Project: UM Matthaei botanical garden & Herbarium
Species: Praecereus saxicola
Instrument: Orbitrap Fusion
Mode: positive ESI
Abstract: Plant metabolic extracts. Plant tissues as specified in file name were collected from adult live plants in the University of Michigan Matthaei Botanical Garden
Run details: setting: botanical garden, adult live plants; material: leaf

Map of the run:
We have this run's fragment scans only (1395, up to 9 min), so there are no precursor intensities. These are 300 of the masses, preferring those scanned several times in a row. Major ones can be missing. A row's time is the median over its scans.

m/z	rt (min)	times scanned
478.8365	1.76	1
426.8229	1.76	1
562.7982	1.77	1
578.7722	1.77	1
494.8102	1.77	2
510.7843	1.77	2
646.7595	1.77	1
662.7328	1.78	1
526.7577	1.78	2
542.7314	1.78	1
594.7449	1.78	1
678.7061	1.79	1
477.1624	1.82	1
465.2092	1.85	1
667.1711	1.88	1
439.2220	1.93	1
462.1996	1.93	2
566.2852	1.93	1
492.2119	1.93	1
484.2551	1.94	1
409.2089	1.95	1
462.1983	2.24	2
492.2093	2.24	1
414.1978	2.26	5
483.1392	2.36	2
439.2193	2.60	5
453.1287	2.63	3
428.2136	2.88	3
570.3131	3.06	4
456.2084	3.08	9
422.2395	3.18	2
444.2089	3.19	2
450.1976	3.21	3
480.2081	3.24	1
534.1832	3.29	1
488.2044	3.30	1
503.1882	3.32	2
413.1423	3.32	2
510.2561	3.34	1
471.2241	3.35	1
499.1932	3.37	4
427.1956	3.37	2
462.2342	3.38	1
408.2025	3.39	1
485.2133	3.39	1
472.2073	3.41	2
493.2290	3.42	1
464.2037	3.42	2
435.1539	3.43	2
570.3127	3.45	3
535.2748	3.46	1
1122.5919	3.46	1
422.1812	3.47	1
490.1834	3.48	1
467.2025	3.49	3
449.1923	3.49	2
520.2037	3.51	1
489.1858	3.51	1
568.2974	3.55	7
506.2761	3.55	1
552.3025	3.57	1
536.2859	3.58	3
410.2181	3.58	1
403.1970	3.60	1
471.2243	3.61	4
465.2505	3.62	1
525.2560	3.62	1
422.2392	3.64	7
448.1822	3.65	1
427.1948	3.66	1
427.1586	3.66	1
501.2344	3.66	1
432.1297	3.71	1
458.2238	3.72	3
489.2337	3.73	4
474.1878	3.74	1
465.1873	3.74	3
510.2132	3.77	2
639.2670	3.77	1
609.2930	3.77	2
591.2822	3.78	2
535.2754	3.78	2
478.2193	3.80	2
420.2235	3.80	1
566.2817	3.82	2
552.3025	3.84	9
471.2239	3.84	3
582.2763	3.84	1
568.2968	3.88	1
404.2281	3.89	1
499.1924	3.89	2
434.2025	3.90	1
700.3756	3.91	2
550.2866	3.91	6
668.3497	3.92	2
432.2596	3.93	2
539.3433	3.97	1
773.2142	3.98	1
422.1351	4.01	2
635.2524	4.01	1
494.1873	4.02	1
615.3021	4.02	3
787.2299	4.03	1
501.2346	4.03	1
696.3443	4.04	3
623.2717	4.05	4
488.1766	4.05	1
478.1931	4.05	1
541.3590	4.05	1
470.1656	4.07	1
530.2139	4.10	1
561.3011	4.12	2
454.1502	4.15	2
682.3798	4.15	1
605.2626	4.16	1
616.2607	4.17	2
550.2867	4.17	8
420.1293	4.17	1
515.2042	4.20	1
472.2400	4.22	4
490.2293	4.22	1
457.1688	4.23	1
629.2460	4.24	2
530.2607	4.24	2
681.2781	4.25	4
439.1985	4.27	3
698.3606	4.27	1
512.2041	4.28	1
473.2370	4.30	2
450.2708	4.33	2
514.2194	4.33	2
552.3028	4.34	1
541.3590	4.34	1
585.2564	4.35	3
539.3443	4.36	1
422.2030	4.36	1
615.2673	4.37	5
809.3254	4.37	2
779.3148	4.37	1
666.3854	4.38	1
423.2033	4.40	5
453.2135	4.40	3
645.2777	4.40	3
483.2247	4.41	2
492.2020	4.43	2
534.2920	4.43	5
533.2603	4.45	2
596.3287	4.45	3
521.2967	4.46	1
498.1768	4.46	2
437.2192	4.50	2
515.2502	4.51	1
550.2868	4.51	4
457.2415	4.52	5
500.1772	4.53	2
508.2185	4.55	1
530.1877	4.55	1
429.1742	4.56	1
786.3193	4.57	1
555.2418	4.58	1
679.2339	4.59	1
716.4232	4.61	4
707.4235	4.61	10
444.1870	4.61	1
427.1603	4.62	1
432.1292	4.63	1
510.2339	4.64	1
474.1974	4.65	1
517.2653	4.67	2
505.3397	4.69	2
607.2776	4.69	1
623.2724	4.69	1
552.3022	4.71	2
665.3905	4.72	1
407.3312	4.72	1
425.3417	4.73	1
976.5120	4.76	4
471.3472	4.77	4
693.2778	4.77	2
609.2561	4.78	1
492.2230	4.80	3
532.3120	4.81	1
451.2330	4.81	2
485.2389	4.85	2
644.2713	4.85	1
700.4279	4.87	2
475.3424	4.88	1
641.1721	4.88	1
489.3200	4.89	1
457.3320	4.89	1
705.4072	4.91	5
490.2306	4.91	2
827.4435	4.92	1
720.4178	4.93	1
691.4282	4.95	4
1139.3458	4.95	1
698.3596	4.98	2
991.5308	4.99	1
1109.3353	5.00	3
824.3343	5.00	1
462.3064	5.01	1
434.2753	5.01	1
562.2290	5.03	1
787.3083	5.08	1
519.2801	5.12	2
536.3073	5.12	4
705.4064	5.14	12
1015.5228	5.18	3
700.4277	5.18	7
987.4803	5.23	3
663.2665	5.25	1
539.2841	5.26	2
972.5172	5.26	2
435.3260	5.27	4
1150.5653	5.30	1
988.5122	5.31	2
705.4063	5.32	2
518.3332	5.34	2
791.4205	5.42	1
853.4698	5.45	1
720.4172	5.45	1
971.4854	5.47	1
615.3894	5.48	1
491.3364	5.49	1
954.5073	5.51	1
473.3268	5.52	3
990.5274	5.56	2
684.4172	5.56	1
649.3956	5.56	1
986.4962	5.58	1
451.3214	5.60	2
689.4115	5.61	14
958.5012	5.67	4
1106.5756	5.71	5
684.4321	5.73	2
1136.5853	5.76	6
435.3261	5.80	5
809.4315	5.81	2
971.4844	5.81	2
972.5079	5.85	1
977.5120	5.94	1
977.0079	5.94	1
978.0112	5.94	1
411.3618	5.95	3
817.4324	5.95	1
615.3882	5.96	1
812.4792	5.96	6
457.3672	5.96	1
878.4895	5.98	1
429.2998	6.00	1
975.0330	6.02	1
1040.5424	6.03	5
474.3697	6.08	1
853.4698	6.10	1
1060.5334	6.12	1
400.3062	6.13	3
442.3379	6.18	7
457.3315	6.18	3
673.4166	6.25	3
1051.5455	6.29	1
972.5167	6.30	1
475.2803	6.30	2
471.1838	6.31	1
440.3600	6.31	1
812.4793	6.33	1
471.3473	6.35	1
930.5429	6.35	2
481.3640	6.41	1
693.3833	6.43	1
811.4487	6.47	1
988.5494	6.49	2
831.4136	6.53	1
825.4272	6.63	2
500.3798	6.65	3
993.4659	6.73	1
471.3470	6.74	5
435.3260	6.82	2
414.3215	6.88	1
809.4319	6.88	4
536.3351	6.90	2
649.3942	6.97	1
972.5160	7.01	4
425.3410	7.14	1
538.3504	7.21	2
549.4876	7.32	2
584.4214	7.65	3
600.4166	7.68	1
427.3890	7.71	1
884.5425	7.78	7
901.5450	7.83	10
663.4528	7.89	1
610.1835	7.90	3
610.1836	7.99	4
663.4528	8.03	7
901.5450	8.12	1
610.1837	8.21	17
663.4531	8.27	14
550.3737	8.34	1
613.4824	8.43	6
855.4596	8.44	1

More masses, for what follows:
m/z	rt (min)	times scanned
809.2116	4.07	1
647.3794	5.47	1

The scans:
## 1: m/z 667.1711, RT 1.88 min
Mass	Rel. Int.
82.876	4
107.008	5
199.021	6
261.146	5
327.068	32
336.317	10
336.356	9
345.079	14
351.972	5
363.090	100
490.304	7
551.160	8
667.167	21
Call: Peaks explained: 551.160 C22H31O16+, 363.090 C12H20NaO11+, 345.079 C12H18NaO10+, 327.068 C12H16NaO9+. Tentatively CC1OC(O)C(OC2OC(C(=O)O)C(OC3OC(C)C(O)C(O)C3OC3OC(C(=O)O)=CC(O)C3O)C(O)C2O)C(O)C1O or a related isomer (C24H36O20, [M+Na]+). Confidence 0.54.

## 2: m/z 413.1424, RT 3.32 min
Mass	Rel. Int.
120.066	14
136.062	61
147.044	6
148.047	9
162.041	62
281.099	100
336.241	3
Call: Losses from the precursor: C5H8O4 to 281.099. Assigned ions: 281.099 C10H13N6O4+, 162.041 C6H4N5O+, 147.044 C9H7O2+, 136.062 C5H6N5+, 120.066 C4H10NO3+. [M+H]+ of C15H20N6O8, probably N6-Threonylcarbamoyladenosine, CC(O)C(NC(=O)Nc1ncnc2c1ncn2C1OC(CO)C(O)C1O)C(=O)O. Confidence 0.75. Class: Purine nucleosides.
Candidates for C15H20N6O8 [M+H]+, with the chance of each: 75% N6-Threonylcarbamoyladenosine, CC(O)C(NC(=O)Nc1ncnc2c1ncn2C1OC(CO)C(O)C1O)C(=O)O; 25% something else

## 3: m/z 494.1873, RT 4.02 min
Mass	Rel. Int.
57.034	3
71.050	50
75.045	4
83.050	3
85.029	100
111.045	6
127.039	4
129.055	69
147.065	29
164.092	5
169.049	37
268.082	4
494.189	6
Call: Fragments: 169.049 C8H9O4+, 147.065 C6H11O4+, 129.055 C6H9O3+, 111.045 C6H7O2+, 85.029 C4H5O2+, 71.050 C4H7O+. Tentatively COc1cc(C(=O)O)ccc1OC1OC(CO)C(O)C(O)C1OC1OC(C)C(O)C(O)C1O or a related isomer (C20H28O13, [M+NH4]+). Confidence 0.52. Class: Tannins.

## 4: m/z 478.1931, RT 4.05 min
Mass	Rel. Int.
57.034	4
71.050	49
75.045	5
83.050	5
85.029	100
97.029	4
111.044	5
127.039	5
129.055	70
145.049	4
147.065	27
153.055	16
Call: Assigned ions: 129.055 C6H9O3+, 85.029 C4H5O2+. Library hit: COC(=O)c1ccccc1OC1OC(CO)C(O)C(O)C1OC1OC(C)C(O)C(O)C1O; C20H28O12; [M+NH4]+. Stereochemistry is not determined. (Organic oxygen compounds / Organooxygen compounds)

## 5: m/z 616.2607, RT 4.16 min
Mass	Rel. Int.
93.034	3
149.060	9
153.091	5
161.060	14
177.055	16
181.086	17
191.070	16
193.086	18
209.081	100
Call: Fragments: 209.081 C11H13O4+, 193.086 C11H13O3+, 181.086 C10H13O3+. Tentatively COc1cc(C=CCO)cc(OC)c1OC(CO)C(O)c1cc(OC)c(OC2OC(CO)C(O)C(O)C2O)c(OC)c1 or a related isomer (C28H38O14, [M+NH4]+). Confidence 0.52. Class: Lignan glycosides.
Candidates for C28H38O14 [M+NH4]+, with the chance of each: 11% COc1cc(C=CCO)cc(OC)c1OC(CO)C(O)c1cc(OC)c(OC2OC(CO)C(O)C(O)C2O)c(OC)c1; 9% COc1cc(C(O)C(COC2OC(CO)C(O)C(O)C2O)Oc2c(OC)cc(C=CCO)cc2OC)cc(OC)c1O; 4% COc1cc(C(O)C(CO)Oc2c(OC)cc(C=CCOC3OC(CO)C(O)C(O)C3O)cc2OC)cc(OC)c1O; 3% COc1cc(C(O)C(COC2C(O)OC(CO)C(O)C2O)Oc2c(OC)cc(C=CCO)cc2OC)cc(OC)c1O; 73% something else

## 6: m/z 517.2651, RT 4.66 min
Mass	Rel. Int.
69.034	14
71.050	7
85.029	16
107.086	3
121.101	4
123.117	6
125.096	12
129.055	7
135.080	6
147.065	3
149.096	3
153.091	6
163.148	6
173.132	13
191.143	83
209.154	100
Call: Assigned ions: 209.154 C13H21O2+, 191.143 C13H19O+, 85.029 C4H5O2+, 69.034 C4H5O+. Tentatively Eriojaposide B, CC1=CC(=O)CC(C)(C)C1C=CC(C)OC1OC(COC2OC(C)C(O)C(O)C2O)C(O)C(O)C1O or a related isomer (C25H40O11, [M+H]+). Confidence 0.51. Class: Fatty Acyls.

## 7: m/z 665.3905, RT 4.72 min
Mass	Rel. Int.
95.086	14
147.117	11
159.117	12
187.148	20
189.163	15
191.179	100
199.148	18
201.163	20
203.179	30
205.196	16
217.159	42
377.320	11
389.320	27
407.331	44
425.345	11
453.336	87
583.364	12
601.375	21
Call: Losses from the precursor: CH2O2 + H2O to 601.375. Fragment formulas: 453.336 C30H45O3+, 407.331 C29H43O+, 217.159 C15H21O+, 191.179 C14H23+. Tentatively CC1(C)CCC2(C(=O)O)CCC3(C)C(=CCC4C5(C)CC(O)C(OC6OC(C(=O)O)C(O)C(O)C6O)C(C)(CO)C5CCC43C)C2C1 or a related isomer (C36H56O11, [M+H]+). Confidence 0.52.

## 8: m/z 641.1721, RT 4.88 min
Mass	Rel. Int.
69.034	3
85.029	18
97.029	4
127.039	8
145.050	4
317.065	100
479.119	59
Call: Losses from the precursor: C6H10O5 to 479.119, C12H20O10 to 317.065. Fragment formulas: 479.119 C22H23O12+, 317.065 C16H13O7+. Tentatively Isorhamnetin-3,7-di-O-glucoside, COc1cc(-c2oc3cc(OC4OC(CO)C(O)C(O)C4O)cc(O)c3c(=O)c2OC2OC(CO)C(O)C(O)C2O)ccc1O or a related isomer (C28H32O17, [M+H]+). Confidence 0.51.

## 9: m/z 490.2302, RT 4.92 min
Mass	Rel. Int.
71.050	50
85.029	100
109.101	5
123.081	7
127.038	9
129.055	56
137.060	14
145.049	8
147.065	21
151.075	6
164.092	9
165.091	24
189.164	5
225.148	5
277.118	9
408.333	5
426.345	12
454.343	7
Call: Fragments: 129.055 C6H9O3+, 85.029 C4H5O2+. Tentatively Eugenol rutinoside, C=CCc1ccc(OC2OC(COC3OC(C)C(O)C(O)C3O)C(O)C(O)C2O)c(OC)c1 or a related isomer (C22H32O11, [M+NH4]+). Confidence 0.52.
Candidates for C22H32O11 [M+NH4]+, with the chance of each: 35% Eugenol rutinoside, C=CCc1ccc(OC2OC(COC3OC(C)C(O)C(O)C3O)C(O)C(O)C2O)c(OC)c1; 65% something else

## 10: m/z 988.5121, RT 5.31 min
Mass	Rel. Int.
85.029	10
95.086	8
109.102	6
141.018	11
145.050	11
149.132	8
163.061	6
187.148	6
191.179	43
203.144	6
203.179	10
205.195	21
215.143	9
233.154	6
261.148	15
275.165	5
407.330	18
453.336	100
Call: Assigned ions: 453.336 C30H45O3+, 407.330 C29H43O+, 261.148 C16H21O3+, 205.195 C15H25+, 191.179 C14H23+, 141.018 C6H5O4+. Likely CC1(C)CC2C3=CCC4C5(C)CCC(OC6OC(C(=O)O)C(O)C(O)C6OC6OC(CO)C(O)C(O)C6O)C(C)(C)C5CCC4(C)C3(C)C=CC2(C(=O)O)CC1OC1OC(CO)C(O)C(O)C1O or a close isomer (C48H74O20, [M+NH4]+). Confidence 0.77.

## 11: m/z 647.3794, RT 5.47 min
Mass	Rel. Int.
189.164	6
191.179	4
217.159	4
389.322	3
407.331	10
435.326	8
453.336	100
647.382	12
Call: Assigned product ions: 453.336 C30H45O3+, 407.331 C29H43O+. Neutral formula C36H54O10 ([M+H]+); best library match Monoglucuronylglycyrrhetinic acid, SMILES CC1(C(=O)O)CCC2(C)CCC3(C)C(=CC(=O)C4C5(C)CCC(OC6OC(C(=O)O)C(O)C(O)C6O)C(C)(C)C5CCC43C)C2C1. Stereochemistry is not determined.

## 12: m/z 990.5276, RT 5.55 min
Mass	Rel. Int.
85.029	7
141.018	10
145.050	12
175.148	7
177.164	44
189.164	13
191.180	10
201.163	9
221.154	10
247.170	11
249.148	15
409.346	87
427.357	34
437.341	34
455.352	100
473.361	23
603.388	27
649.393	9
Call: Assigned ions: 455.352 C30H47O3+, 409.346 C29H45O+. Tentatively CC1(C)CCC2(C(=O)OC3OC(CO)C(O)C(O)C3O)CCC3(C)C(=CCC4C5(C)CCC(OC6OC(C(=O)O)C(O)C(O)C6OC6OC(CO)C(O)C(O)C6O)C(C)(CO)C5CCC43C)C2C1 or a related isomer (C48H76O20, [M+NH4]+). Confidence 0.52. Class: Prenol lipids.
Candidates for C48H76O20 [M+NH4]+, with the chance of each: 10% CC1(C)CCC2(C(=O)OC3OC(CO)C(O)C(O)C3O)CCC3(C)C(=CCC4C5(C)CCC(OC6OC(C(=O)O)C(O)C(O)C6OC6OC(CO)C(O)C(O)C6O)C(C)(CO)C5CCC43C)C2C1; 3% CC1(C)CCC2(C(=O)OC3OC(CO)C(O)C(O)C3O)CCC3(C)C(=CCC4C5(C)CCC(OC6OC(C(=O)O)C(O)C(OC7OC(CO)C(O)C(O)C7O)C6O)C(C)(CO)C5CCC43C)C2C1; 87% something else

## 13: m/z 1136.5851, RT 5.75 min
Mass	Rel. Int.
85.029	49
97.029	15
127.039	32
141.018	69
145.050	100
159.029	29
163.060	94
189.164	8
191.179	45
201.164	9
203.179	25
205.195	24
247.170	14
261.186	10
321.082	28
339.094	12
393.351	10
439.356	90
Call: Assigned ions: 163.060 C6H11O5+, 145.050 C6H9O4+. C54H86O24, [M+NH4]+: CC1(C)CCC2(C(=O)OC3OC(CO)C(O)C(O)C3O)CCC3(C)C(=CCC4C5(C)CCC(OC6OC(C(=O)O)C(OC7OC(CO)C(O)C(O)C7O)C(OC7OC(CO)C(O)C(O)C7O)C6O)C(C)(C)C5CCC43C)C2C1 or an isomer (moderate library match). Ambiguous: CC1(C)CCC2(C(=O)OC3OC(CO)C(O)C(O)C3O)CCC3(C)C(=CCC4C5(C)CCC(OC6OC(C(=O)O)C(OC7OC(CO)C(O)C(O)C7O)C(O)C6OC6OC(CO)C(O)C(O)C6O)C(C)(C)C5CCC43C)C2C1 fits too. Compound class: Lipids and lipid-like molecules > Prenol lipids.

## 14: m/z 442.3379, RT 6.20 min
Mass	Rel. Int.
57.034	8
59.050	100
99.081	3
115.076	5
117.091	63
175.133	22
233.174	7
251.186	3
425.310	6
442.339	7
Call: Assigned product ions: 425.310 C21H45O8+, 233.174 C12H25O4+, 175.133 C9H19O3+, 117.091 C6H13O2+, 59.050 C3H7O+, 57.034 C3H5O+. [M+NH4]+ of C21H44O8, probably PPG (7), CC(O)COC(C)COC(C)COC(C)COC(C)COC(C)COC(C)CO. Confidence 0.86. Class: Organooxygen compounds.
Candidates for C21H44O8 [M+NH4]+, with the chance of each: 86% PPG (7), CC(O)COC(C)COC(C)COC(C)COC(C)COC(C)COC(C)CO; 3% CC(O)COCC(C)OCC(C)OCC(C)OCC(C)OCC(C)OCC(C)O; 11% something else

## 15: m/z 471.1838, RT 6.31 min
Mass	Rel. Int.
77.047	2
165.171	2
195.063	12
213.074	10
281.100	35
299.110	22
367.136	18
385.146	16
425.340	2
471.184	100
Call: Peaks explained: 367.136 C16H24NaO8+, 299.110 C12H20NaO7+, 281.100 C12H18NaO6+. [M+Na]+ of C20H32O11, probably CC(O)CC(=O)OC(C)CC(=O)OC(C)CC(=O)OC(C)CC(=O)OC(C)CC(=O)O. Confidence 0.78. Class: Carboxylic acids and derivatives.
Candidates for C20H32O11 [M+Na]+, with the chance of each: 78% CC(O)CC(=O)OC(C)CC(=O)OC(C)CC(=O)OC(C)CC(=O)OC(C)CC(=O)O; 22% something else

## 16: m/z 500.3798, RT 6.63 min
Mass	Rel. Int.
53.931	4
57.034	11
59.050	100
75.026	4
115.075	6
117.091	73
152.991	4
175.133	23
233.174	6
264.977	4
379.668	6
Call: Assigned ions: 117.091 C6H13O2+, 59.050 C3H7O+. [M+NH4]+ of C24H50O9, probably PPG (8), CC(O)COC(C)COC(C)COC(C)COC(C)COC(C)COC(C)COC(C)CO. Confidence 0.72.
Candidates for C24H50O9 [M+NH4]+, with the chance of each: 72% PPG (8), CC(O)COC(C)COC(C)COC(C)COC(C)COC(C)COC(C)COC(C)CO; 6% CC(O)COC(C)COC(C)COC(C)COCC(C)OCC(C)OCC(C)OCC(C)O; 22% something else

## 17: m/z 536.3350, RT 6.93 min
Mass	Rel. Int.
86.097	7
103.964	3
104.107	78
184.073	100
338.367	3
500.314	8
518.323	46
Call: Tentatively the lipid LPC 18:2;O (C26H50NO8P, [M+H]+). Confidence 0.94.

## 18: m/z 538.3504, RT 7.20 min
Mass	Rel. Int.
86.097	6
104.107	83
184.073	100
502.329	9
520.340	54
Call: Fragment formulas: 184.073 C5H15NO4P+, 104.107 C5H14NO+. Lipid LPC 18:1;O (C26H52NO8P, [M+H]+); chains and positions are not fixed. Confidence 0.90.

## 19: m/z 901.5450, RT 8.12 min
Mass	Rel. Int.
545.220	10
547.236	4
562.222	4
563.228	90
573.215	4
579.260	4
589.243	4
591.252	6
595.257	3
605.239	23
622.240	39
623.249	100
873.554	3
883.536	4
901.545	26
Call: Fragments: 623.249 C35H35N4O7+, 563.228 C33H31N4O5+. Tentatively C=CC1=C(C)C2=NC1=CC1=NC(=C(CC)C1=CO)C=c1[nH]c3c(c1C)C(=O)C(O)(C(=O)OC)C=3C1=NC(=C2)C(C)C1CCC(=O)OCC=C(C)CCCC(C)CCCC(C)CCCC(C)C or a related isomer (C55H72N4O7, [M+H]+). Confidence 0.50.

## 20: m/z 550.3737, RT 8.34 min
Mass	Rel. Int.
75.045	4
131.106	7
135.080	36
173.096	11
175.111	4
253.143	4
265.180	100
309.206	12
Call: Assigned product ions: 265.180 C16H25O3+, 135.080 C9H11O+. [M+NH4]+ of C31H48O7; best candidate, uncertain: CCCCOCCOCC(O)COc1ccc(C(C)(C)c2ccc(OCC(O)COCCCC)cc2)cc1. Confidence 0.65. Class: Benzene and substituted derivatives.
Candidates for C31H48O7 [M+NH4]+, with the chance of each: 65% CCCCOCCOCC(O)COc1ccc(C(C)(C)c2ccc(OCC(O)COCCCC)cc2)cc1; 3% CC(C)COCCOCC(O)COc1ccc(C(C)(C)c2ccc(OCC(O)COCC(C)C)cc2)cc1 (in silico); 32% something else

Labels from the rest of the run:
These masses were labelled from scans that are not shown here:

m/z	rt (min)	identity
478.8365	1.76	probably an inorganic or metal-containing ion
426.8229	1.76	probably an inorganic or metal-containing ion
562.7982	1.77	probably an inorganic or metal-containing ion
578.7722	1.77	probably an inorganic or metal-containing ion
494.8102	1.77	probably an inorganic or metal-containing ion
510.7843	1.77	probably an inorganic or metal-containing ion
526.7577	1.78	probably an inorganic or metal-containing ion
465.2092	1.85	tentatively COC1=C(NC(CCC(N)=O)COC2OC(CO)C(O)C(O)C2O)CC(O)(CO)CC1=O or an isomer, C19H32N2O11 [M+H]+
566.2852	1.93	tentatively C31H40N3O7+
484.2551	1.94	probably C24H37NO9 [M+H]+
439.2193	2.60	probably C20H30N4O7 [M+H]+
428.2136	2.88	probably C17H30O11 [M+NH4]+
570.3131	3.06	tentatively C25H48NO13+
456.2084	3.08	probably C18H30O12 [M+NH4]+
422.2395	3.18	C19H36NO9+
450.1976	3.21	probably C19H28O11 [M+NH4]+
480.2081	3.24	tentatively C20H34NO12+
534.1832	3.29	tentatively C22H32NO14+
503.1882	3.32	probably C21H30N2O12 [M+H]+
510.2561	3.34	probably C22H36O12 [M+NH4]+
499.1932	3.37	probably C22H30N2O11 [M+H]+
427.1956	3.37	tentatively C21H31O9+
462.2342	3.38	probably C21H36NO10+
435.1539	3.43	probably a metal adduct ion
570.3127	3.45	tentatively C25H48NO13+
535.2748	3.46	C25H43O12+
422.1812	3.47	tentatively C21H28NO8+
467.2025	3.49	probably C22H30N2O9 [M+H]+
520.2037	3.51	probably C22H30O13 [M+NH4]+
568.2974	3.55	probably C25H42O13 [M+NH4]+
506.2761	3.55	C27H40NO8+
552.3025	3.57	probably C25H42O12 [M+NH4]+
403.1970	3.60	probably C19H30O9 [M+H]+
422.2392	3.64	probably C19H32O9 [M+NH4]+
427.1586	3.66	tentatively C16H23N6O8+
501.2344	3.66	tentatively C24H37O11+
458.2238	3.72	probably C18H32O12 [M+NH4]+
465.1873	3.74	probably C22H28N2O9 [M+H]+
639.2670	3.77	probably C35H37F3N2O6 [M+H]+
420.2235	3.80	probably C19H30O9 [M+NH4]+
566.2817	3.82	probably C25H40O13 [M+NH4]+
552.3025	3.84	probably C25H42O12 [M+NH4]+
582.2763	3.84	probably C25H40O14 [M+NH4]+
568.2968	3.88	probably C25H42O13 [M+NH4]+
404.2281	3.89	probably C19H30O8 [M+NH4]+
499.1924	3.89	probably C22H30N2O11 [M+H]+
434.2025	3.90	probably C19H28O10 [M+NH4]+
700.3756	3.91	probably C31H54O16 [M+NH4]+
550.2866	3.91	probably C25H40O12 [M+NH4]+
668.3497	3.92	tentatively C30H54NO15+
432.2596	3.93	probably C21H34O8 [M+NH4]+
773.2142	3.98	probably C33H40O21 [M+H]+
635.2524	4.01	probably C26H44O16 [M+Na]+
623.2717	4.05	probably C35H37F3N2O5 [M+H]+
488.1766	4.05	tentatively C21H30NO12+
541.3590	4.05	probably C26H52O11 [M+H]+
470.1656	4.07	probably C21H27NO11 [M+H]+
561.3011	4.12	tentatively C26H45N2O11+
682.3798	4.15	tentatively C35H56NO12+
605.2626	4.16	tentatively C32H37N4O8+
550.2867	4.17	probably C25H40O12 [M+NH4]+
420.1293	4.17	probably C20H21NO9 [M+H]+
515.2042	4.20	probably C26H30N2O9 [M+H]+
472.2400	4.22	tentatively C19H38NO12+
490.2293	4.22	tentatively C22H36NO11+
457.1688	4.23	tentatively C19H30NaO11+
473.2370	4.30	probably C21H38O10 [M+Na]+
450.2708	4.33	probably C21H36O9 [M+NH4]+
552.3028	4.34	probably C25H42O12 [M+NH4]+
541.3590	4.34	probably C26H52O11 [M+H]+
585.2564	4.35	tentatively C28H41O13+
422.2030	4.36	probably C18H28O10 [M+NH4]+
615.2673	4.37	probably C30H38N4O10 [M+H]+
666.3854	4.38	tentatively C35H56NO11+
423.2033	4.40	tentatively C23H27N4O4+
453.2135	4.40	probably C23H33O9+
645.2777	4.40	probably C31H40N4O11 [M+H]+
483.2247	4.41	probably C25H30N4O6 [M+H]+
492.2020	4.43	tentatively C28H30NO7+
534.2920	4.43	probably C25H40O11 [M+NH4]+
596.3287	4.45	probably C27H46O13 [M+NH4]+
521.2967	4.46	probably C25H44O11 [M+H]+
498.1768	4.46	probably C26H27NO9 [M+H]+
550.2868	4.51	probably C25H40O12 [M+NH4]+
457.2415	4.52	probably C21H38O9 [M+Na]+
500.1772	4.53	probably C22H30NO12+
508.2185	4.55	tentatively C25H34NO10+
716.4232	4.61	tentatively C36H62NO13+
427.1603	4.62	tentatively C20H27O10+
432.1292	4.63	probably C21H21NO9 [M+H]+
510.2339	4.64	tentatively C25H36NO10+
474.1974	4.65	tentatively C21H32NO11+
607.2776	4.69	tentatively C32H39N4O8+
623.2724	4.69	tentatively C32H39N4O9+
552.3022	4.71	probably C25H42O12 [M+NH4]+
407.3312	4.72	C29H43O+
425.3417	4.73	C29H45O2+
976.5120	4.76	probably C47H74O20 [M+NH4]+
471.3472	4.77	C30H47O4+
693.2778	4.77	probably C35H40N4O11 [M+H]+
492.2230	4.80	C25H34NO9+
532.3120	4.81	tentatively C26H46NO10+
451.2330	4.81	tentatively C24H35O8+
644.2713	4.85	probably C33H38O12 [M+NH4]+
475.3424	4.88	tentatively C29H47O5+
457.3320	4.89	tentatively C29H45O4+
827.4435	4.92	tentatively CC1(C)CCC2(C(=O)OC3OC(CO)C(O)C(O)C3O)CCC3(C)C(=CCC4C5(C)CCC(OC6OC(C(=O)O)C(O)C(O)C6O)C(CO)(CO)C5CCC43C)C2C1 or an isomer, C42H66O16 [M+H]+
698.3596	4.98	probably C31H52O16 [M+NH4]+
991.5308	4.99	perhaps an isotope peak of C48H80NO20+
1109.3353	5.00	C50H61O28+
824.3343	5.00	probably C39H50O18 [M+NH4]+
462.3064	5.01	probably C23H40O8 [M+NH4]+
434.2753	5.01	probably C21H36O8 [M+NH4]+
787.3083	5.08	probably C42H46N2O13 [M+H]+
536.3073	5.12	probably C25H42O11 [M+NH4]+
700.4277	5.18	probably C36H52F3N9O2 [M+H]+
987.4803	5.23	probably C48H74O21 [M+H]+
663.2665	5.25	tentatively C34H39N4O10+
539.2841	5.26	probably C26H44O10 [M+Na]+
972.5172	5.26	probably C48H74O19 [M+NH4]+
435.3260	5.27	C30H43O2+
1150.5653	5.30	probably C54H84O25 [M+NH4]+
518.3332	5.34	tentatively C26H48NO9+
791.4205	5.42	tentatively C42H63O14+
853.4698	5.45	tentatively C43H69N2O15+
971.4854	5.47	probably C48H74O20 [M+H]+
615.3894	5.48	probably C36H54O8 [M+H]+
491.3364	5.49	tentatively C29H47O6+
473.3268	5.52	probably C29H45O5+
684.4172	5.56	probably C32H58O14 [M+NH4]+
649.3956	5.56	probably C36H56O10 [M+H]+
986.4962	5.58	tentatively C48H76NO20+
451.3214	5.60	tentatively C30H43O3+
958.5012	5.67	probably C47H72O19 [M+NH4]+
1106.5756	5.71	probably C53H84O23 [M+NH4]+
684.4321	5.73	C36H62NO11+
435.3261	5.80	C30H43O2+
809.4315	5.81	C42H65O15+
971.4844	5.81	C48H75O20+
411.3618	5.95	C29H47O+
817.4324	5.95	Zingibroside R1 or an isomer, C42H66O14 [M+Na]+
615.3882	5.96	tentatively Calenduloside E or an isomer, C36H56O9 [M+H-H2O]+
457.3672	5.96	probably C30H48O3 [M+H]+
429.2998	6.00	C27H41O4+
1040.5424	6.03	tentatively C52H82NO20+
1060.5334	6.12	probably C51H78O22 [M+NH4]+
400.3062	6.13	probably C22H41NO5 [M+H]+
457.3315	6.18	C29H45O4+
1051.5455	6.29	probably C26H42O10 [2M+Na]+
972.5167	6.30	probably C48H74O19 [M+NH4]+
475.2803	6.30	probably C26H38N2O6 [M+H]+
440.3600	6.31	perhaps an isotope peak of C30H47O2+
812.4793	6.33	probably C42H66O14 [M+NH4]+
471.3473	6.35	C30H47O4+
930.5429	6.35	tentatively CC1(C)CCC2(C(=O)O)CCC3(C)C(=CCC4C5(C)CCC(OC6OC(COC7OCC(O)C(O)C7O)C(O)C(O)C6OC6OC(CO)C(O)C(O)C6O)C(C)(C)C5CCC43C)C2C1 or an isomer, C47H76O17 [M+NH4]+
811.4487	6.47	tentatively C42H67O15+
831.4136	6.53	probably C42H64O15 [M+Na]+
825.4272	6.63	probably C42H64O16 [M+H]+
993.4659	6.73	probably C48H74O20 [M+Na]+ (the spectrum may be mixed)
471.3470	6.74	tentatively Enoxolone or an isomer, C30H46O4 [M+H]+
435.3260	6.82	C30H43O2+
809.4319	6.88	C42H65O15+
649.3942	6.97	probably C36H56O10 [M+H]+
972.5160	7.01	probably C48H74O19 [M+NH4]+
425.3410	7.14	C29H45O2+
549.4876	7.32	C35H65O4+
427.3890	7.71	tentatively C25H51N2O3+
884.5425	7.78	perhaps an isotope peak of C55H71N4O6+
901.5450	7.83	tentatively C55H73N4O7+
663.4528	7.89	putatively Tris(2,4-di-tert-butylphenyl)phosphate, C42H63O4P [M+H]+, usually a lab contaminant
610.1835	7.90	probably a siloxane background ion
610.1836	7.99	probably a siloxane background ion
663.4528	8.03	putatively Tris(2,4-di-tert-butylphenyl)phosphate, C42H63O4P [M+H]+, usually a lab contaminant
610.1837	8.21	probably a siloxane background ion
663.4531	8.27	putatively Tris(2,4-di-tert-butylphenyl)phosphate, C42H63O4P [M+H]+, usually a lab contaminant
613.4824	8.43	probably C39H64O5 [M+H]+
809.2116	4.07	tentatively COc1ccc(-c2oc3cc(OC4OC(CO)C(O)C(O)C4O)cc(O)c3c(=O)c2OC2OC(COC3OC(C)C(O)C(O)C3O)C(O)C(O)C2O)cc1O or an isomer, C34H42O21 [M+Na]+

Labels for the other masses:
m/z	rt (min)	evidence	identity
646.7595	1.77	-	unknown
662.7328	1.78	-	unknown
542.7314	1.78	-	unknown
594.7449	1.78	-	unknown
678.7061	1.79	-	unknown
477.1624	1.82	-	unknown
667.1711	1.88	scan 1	tentatively CC1OC(O)C(OC2OC(C(=O)O)C(OC3OC(C)C(O)C(O)C3OC3OC(C(=O)O)=CC(O)C3O)C(O)C2O)C(O)C1O or an isomer, C24H36O20 [M+Na]+
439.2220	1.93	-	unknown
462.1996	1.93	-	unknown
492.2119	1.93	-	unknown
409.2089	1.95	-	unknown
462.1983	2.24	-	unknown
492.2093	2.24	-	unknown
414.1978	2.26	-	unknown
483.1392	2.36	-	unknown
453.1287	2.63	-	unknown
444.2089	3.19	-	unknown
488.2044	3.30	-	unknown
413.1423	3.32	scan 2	likely N6-Threonylcarbamoyladenosine, C15H20N6O8 [M+H]+
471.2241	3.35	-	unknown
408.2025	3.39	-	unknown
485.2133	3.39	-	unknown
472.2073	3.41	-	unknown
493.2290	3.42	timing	probably [M+H]+ of the molecule that gives 510.2561 (C22H36O12)
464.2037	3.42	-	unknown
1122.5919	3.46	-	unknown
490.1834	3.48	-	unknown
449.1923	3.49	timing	probably [M+H-H2O]+ of the molecule that gives 467.2025 (C22H30N2O9)
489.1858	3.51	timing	probably [M+Na]+ of the molecule that gives 467.2025 (C22H30N2O9)
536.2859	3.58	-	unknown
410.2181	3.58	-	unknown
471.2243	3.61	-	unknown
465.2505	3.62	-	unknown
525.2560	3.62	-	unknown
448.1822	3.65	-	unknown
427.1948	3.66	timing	probably [M+Na]+ of the molecule that gives 422.2392 (C19H32O9)
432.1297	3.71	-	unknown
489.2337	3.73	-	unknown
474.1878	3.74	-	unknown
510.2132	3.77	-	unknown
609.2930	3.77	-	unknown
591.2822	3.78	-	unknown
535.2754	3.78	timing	probably [M+H]+ of the molecule that gives 552.3025 (C25H42O12)
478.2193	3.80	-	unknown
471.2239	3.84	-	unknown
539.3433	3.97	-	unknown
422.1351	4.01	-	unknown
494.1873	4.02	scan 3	tentatively COc1cc(C(=O)O)ccc1OC1OC(CO)C(O)C(O)C1OC1OC(C)C(O)C(O)C1O or an isomer, C20H28O13 [M+NH4]+
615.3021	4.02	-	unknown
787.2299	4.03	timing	probably [M+H]+ of the molecule that gives 809.2116 (C34H42O21)
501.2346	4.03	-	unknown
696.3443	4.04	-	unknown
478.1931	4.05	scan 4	putatively COC(=O)c1ccccc1OC1OC(CO)C(O)C(O)C1OC1OC(C)C(O)C(O)C1O or an isomer, C20H28O12 [M+NH4]+
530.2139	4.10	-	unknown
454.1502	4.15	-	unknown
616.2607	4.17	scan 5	tentatively COc1cc(C=CCO)cc(OC)c1OC(CO)C(O)c1cc(OC)c(OC2OC(CO)C(O)C(O)C2O)c(OC)c1 or an isomer, C28H38O14 [M+NH4]+
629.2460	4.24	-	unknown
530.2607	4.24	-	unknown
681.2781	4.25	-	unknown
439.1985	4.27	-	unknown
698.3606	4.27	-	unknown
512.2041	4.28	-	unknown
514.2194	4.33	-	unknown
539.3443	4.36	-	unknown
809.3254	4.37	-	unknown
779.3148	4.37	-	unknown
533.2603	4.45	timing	probably [M+H]+ of the molecule that gives 550.2868 (C25H40O12)
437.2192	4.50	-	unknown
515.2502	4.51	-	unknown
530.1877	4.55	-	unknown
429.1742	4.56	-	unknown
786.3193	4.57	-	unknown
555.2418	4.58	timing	probably [M+Na]+ of the molecule that gives 550.2868 (C25H40O12)
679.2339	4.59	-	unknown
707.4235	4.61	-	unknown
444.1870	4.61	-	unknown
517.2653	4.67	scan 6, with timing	tentatively Eriojaposide B or an isomer, C25H40O11 [M+H]+, though it may just be [M+H-H2O]+ of the molecule that gives 552.3022 (C25H42O12)
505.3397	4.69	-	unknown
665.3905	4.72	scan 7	tentatively CC1(C)CCC2(C(=O)O)CCC3(C)C(=CCC4C5(C)CC(O)C(OC6OC(C(=O)O)C(O)C(O)C6O)C(C)(CO)C5CCC43C)C2C1 or an isomer, C36H56O11 [M+H]+
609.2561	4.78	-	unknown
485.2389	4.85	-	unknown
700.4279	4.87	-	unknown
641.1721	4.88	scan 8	tentatively Isorhamnetin-3,7-di-O-glucoside or an isomer, C28H32O17 [M+H]+
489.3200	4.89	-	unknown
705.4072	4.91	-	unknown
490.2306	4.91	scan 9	tentatively Eugenol rutinoside or an isomer, C22H32O11 [M+NH4]+
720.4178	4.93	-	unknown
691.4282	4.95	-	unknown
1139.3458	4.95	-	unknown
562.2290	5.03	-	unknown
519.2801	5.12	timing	probably [M+H]+ of the molecule that gives 536.3073 (C25H42O11)
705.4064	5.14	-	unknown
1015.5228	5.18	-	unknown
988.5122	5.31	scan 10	likely CC1(C)CC2C3=CCC4C5(C)CCC(OC6OC(C(=O)O)C(O)C(O)C6OC6OC(CO)C(O)C(O)C6O)C(C)(C)C5CCC4(C)C3(C)C=CC2(C(=O)O)CC1OC1OC(CO)C(O)C(O)C1O or an isomer, C48H74O20 [M+NH4]+
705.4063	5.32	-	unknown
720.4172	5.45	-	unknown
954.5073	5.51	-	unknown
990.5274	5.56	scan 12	tentatively CC1(C)CCC2(C(=O)OC3OC(CO)C(O)C(O)C3O)CCC3(C)C(=CCC4C5(C)CCC(OC6OC(C(=O)O)C(O)C(O)C6OC6OC(CO)C(O)C(O)C6O)C(C)(CO)C5CCC43C)C2C1 or an isomer, C48H76O20 [M+NH4]+
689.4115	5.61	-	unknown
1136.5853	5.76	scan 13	tentatively CC1(C)CCC2(C(=O)OC3OC(CO)C(O)C(O)C3O)CCC3(C)C(=CCC4C5(C)CCC(OC6OC(C(=O)O)C(OC7OC(CO)C(O)C(O)C7O)C(OC7OC(CO)C(O)C(O)C7O)C6O)C(C)(C)C5CCC43C)C2C1 or an isomer, C54H86O24 [M+NH4]+
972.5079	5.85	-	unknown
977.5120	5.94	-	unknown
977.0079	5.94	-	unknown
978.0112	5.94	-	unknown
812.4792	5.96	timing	probably [M+NH4]+ of the molecule that gives 817.4324 (Zingibroside R1 or an isomer)
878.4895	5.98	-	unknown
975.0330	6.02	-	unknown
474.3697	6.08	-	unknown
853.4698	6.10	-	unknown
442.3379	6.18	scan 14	likely PPG (7), C21H44O8 [M+NH4]+, usually a lab contaminant
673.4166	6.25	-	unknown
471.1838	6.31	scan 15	likely CC(O)CC(=O)OC(C)CC(=O)OC(C)CC(=O)OC(C)CC(=O)OC(C)CC(=O)O, C20H32O11 [M+Na]+
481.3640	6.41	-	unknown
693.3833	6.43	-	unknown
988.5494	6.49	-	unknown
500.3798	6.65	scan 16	likely PPG (8), C24H50O9 [M+NH4]+, usually a lab contaminant
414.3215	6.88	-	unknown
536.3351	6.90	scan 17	tentatively LPC 18:2;O, C26H50NO8P [M+H]+
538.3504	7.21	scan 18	LPC 18:1;O, C26H52NO8P [M+H]+
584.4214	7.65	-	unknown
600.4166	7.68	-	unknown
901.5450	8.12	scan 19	tentatively C=CC1=C(C)C2=NC1=CC1=NC(=C(CC)C1=CO)C=c1[nH]c3c(c1C)C(=O)C(O)(C(=O)OC)C=3C1=NC(=C2)C(C)C1CCC(=O)OCC=C(C)CCCC(C)CCCC(C)CCCC(C)C or an isomer, C55H72N4O7 [M+H]+
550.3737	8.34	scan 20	tentatively CCCCOCCOCC(O)COc1ccc(C(C)(C)c2ccc(OCC(O)COCCCC)cc2)cc1, C31H48O7 [M+NH4]+, usually a lab contaminant
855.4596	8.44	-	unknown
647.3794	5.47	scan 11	putatively Monoglucuronylglycyrrhetinic acid or an isomer, C36H54O10 [M+H]+

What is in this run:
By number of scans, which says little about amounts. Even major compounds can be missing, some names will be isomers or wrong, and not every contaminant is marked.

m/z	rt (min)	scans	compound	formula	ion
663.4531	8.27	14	putatively Tris(2,4-di-tert-butylphenyl)phosphate, usually a lab contaminant	C42H63O4P	[M+H]+
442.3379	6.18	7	likely PPG (7), usually a lab contaminant	C21H44O8	[M+NH4]+
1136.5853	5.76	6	tentatively CC1(C)CCC2(C(=O)OC3OC(CO)C(O)C(O)C3O)CCC3(C)C(=CCC4C5(C)CCC(OC6OC(C(=O)O)C(OC7OC(CO)C(O)C(O)C7O)C(OC7OC(CO)C(O)C(O)C7O)C6O)C(C)(C)C5CCC43C)C2C1 or an isomer	C54H86O24	[M+NH4]+
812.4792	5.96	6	Zingibroside R1 or an isomer	C42H66O14	probably [M+NH4]+
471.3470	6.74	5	tentatively Enoxolone or an isomer	C30H46O4	[M+H]+
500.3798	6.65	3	likely PPG (8), usually a lab contaminant	C24H50O9	[M+NH4]+
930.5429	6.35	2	tentatively CC1(C)CCC2(C(=O)O)CCC3(C)C(=CCC4C5(C)CCC(OC6OC(COC7OCC(O)C(O)C7O)C(O)C(O)C6OC6OC(CO)C(O)C(O)C6O)C(C)(C)C5CCC43C)C2C1 or an isomer	C47H76O17	[M+NH4]+
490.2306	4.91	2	tentatively Eugenol rutinoside or an isomer	C22H32O11	[M+NH4]+
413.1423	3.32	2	likely N6-Threonylcarbamoyladenosine	C15H20N6O8	[M+H]+
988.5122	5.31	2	likely CC1(C)CC2C3=CCC4C5(C)CCC(OC6OC(C(=O)O)C(O)C(O)C6OC6OC(CO)C(O)C(O)C6O)C(C)(C)C5CCC4(C)C3(C)C=CC2(C(=O)O)CC1OC1OC(CO)C(O)C(O)C1O or an isomer	C48H74O20	[M+NH4]+
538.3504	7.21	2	LPC 18:1;O	C26H52NO8P	[M+H]+
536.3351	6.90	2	tentatively LPC 18:2;O	C26H50NO8P	[M+H]+
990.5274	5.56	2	tentatively CC1(C)CCC2(C(=O)OC3OC(CO)C(O)C(O)C3O)CCC3(C)C(=CCC4C5(C)CCC(OC6OC(C(=O)O)C(O)C(O)C6OC6OC(CO)C(O)C(O)C6O)C(C)(CO)C5CCC43C)C2C1 or an isomer	C48H76O20	[M+NH4]+
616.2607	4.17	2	tentatively COc1cc(C=CCO)cc(OC)c1OC(CO)C(O)c1cc(OC)c(OC2OC(CO)C(O)C(O)C2O)c(OC)c1 or an isomer	C28H38O14	[M+NH4]+
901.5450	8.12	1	tentatively C=CC1=C(C)C2=NC1=CC1=NC(=C(CC)C1=CO)C=c1[nH]c3c(c1C)C(=O)C(O)(C(=O)OC)C=3C1=NC(=C2)C(C)C1CCC(=O)OCC=C(C)CCCC(C)CCCC(C)CCCC(C)C or an isomer	C55H72N4O7	[M+H]+
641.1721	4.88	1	tentatively Isorhamnetin-3,7-di-O-glucoside or an isomer	C28H32O17	[M+H]+
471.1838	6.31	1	likely CC(O)CC(=O)OC(C)CC(=O)OC(C)CC(=O)OC(C)CC(=O)OC(C)CC(=O)O	C20H32O11	[M+Na]+
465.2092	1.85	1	tentatively COC1=C(NC(CCC(N)=O)COC2OC(CO)C(O)C(O)C2O)CC(O)(CO)CC1=O or an isomer	C19H32N2O11	[M+H]+
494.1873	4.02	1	tentatively COc1cc(C(=O)O)ccc1OC1OC(CO)C(O)C(O)C1OC1OC(C)C(O)C(O)C1O or an isomer	C20H28O13	[M+NH4]+
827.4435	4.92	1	tentatively CC1(C)CCC2(C(=O)OC3OC(CO)C(O)C(O)C3O)CCC3(C)C(=CCC4C5(C)CCC(OC6OC(C(=O)O)C(O)C(O)C6O)C(CO)(CO)C5CCC43C)C2C1 or an isomer	C42H66O16	[M+H]+
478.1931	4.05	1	putatively COC(=O)c1ccccc1OC1OC(CO)C(O)C(O)C1OC1OC(C)C(O)C(O)C1O or an isomer	C20H28O12	[M+NH4]+
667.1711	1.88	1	tentatively CC1OC(O)C(OC2OC(C(=O)O)C(OC3OC(C)C(O)C(O)C3OC3OC(C(=O)O)=CC(O)C3O)C(O)C2O)C(O)C1O or an isomer	C24H36O20	[M+Na]+
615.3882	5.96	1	tentatively Calenduloside E or an isomer	C36H56O9	[M+H-H2O]+
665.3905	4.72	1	tentatively CC1(C)CCC2(C(=O)O)CCC3(C)C(=CCC4C5(C)CC(O)C(OC6OC(C(=O)O)C(O)C(O)C6O)C(C)(CO)C5CCC43C)C2C1 or an isomer	C36H56O11	[M+H]+
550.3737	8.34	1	tentatively CCCCOCCOCC(O)COc1ccc(C(C)(C)c2ccc(OCC(O)COCCCC)cc2)cc1, usually a lab contaminant	C31H48O7	[M+NH4]+
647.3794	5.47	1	putatively Monoglucuronylglycyrrhetinic acid or an isomer	C36H54O10	[M+H]+
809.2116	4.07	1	tentatively COc1ccc(-c2oc3cc(OC4OC(CO)C(O)C(O)C4O)cc(O)c3c(=O)c2OC2OC(COC3OC(C)C(O)C(O)C3O)C(O)C(O)C2O)cc1O or an isomer	C34H42O21	[M+Na]+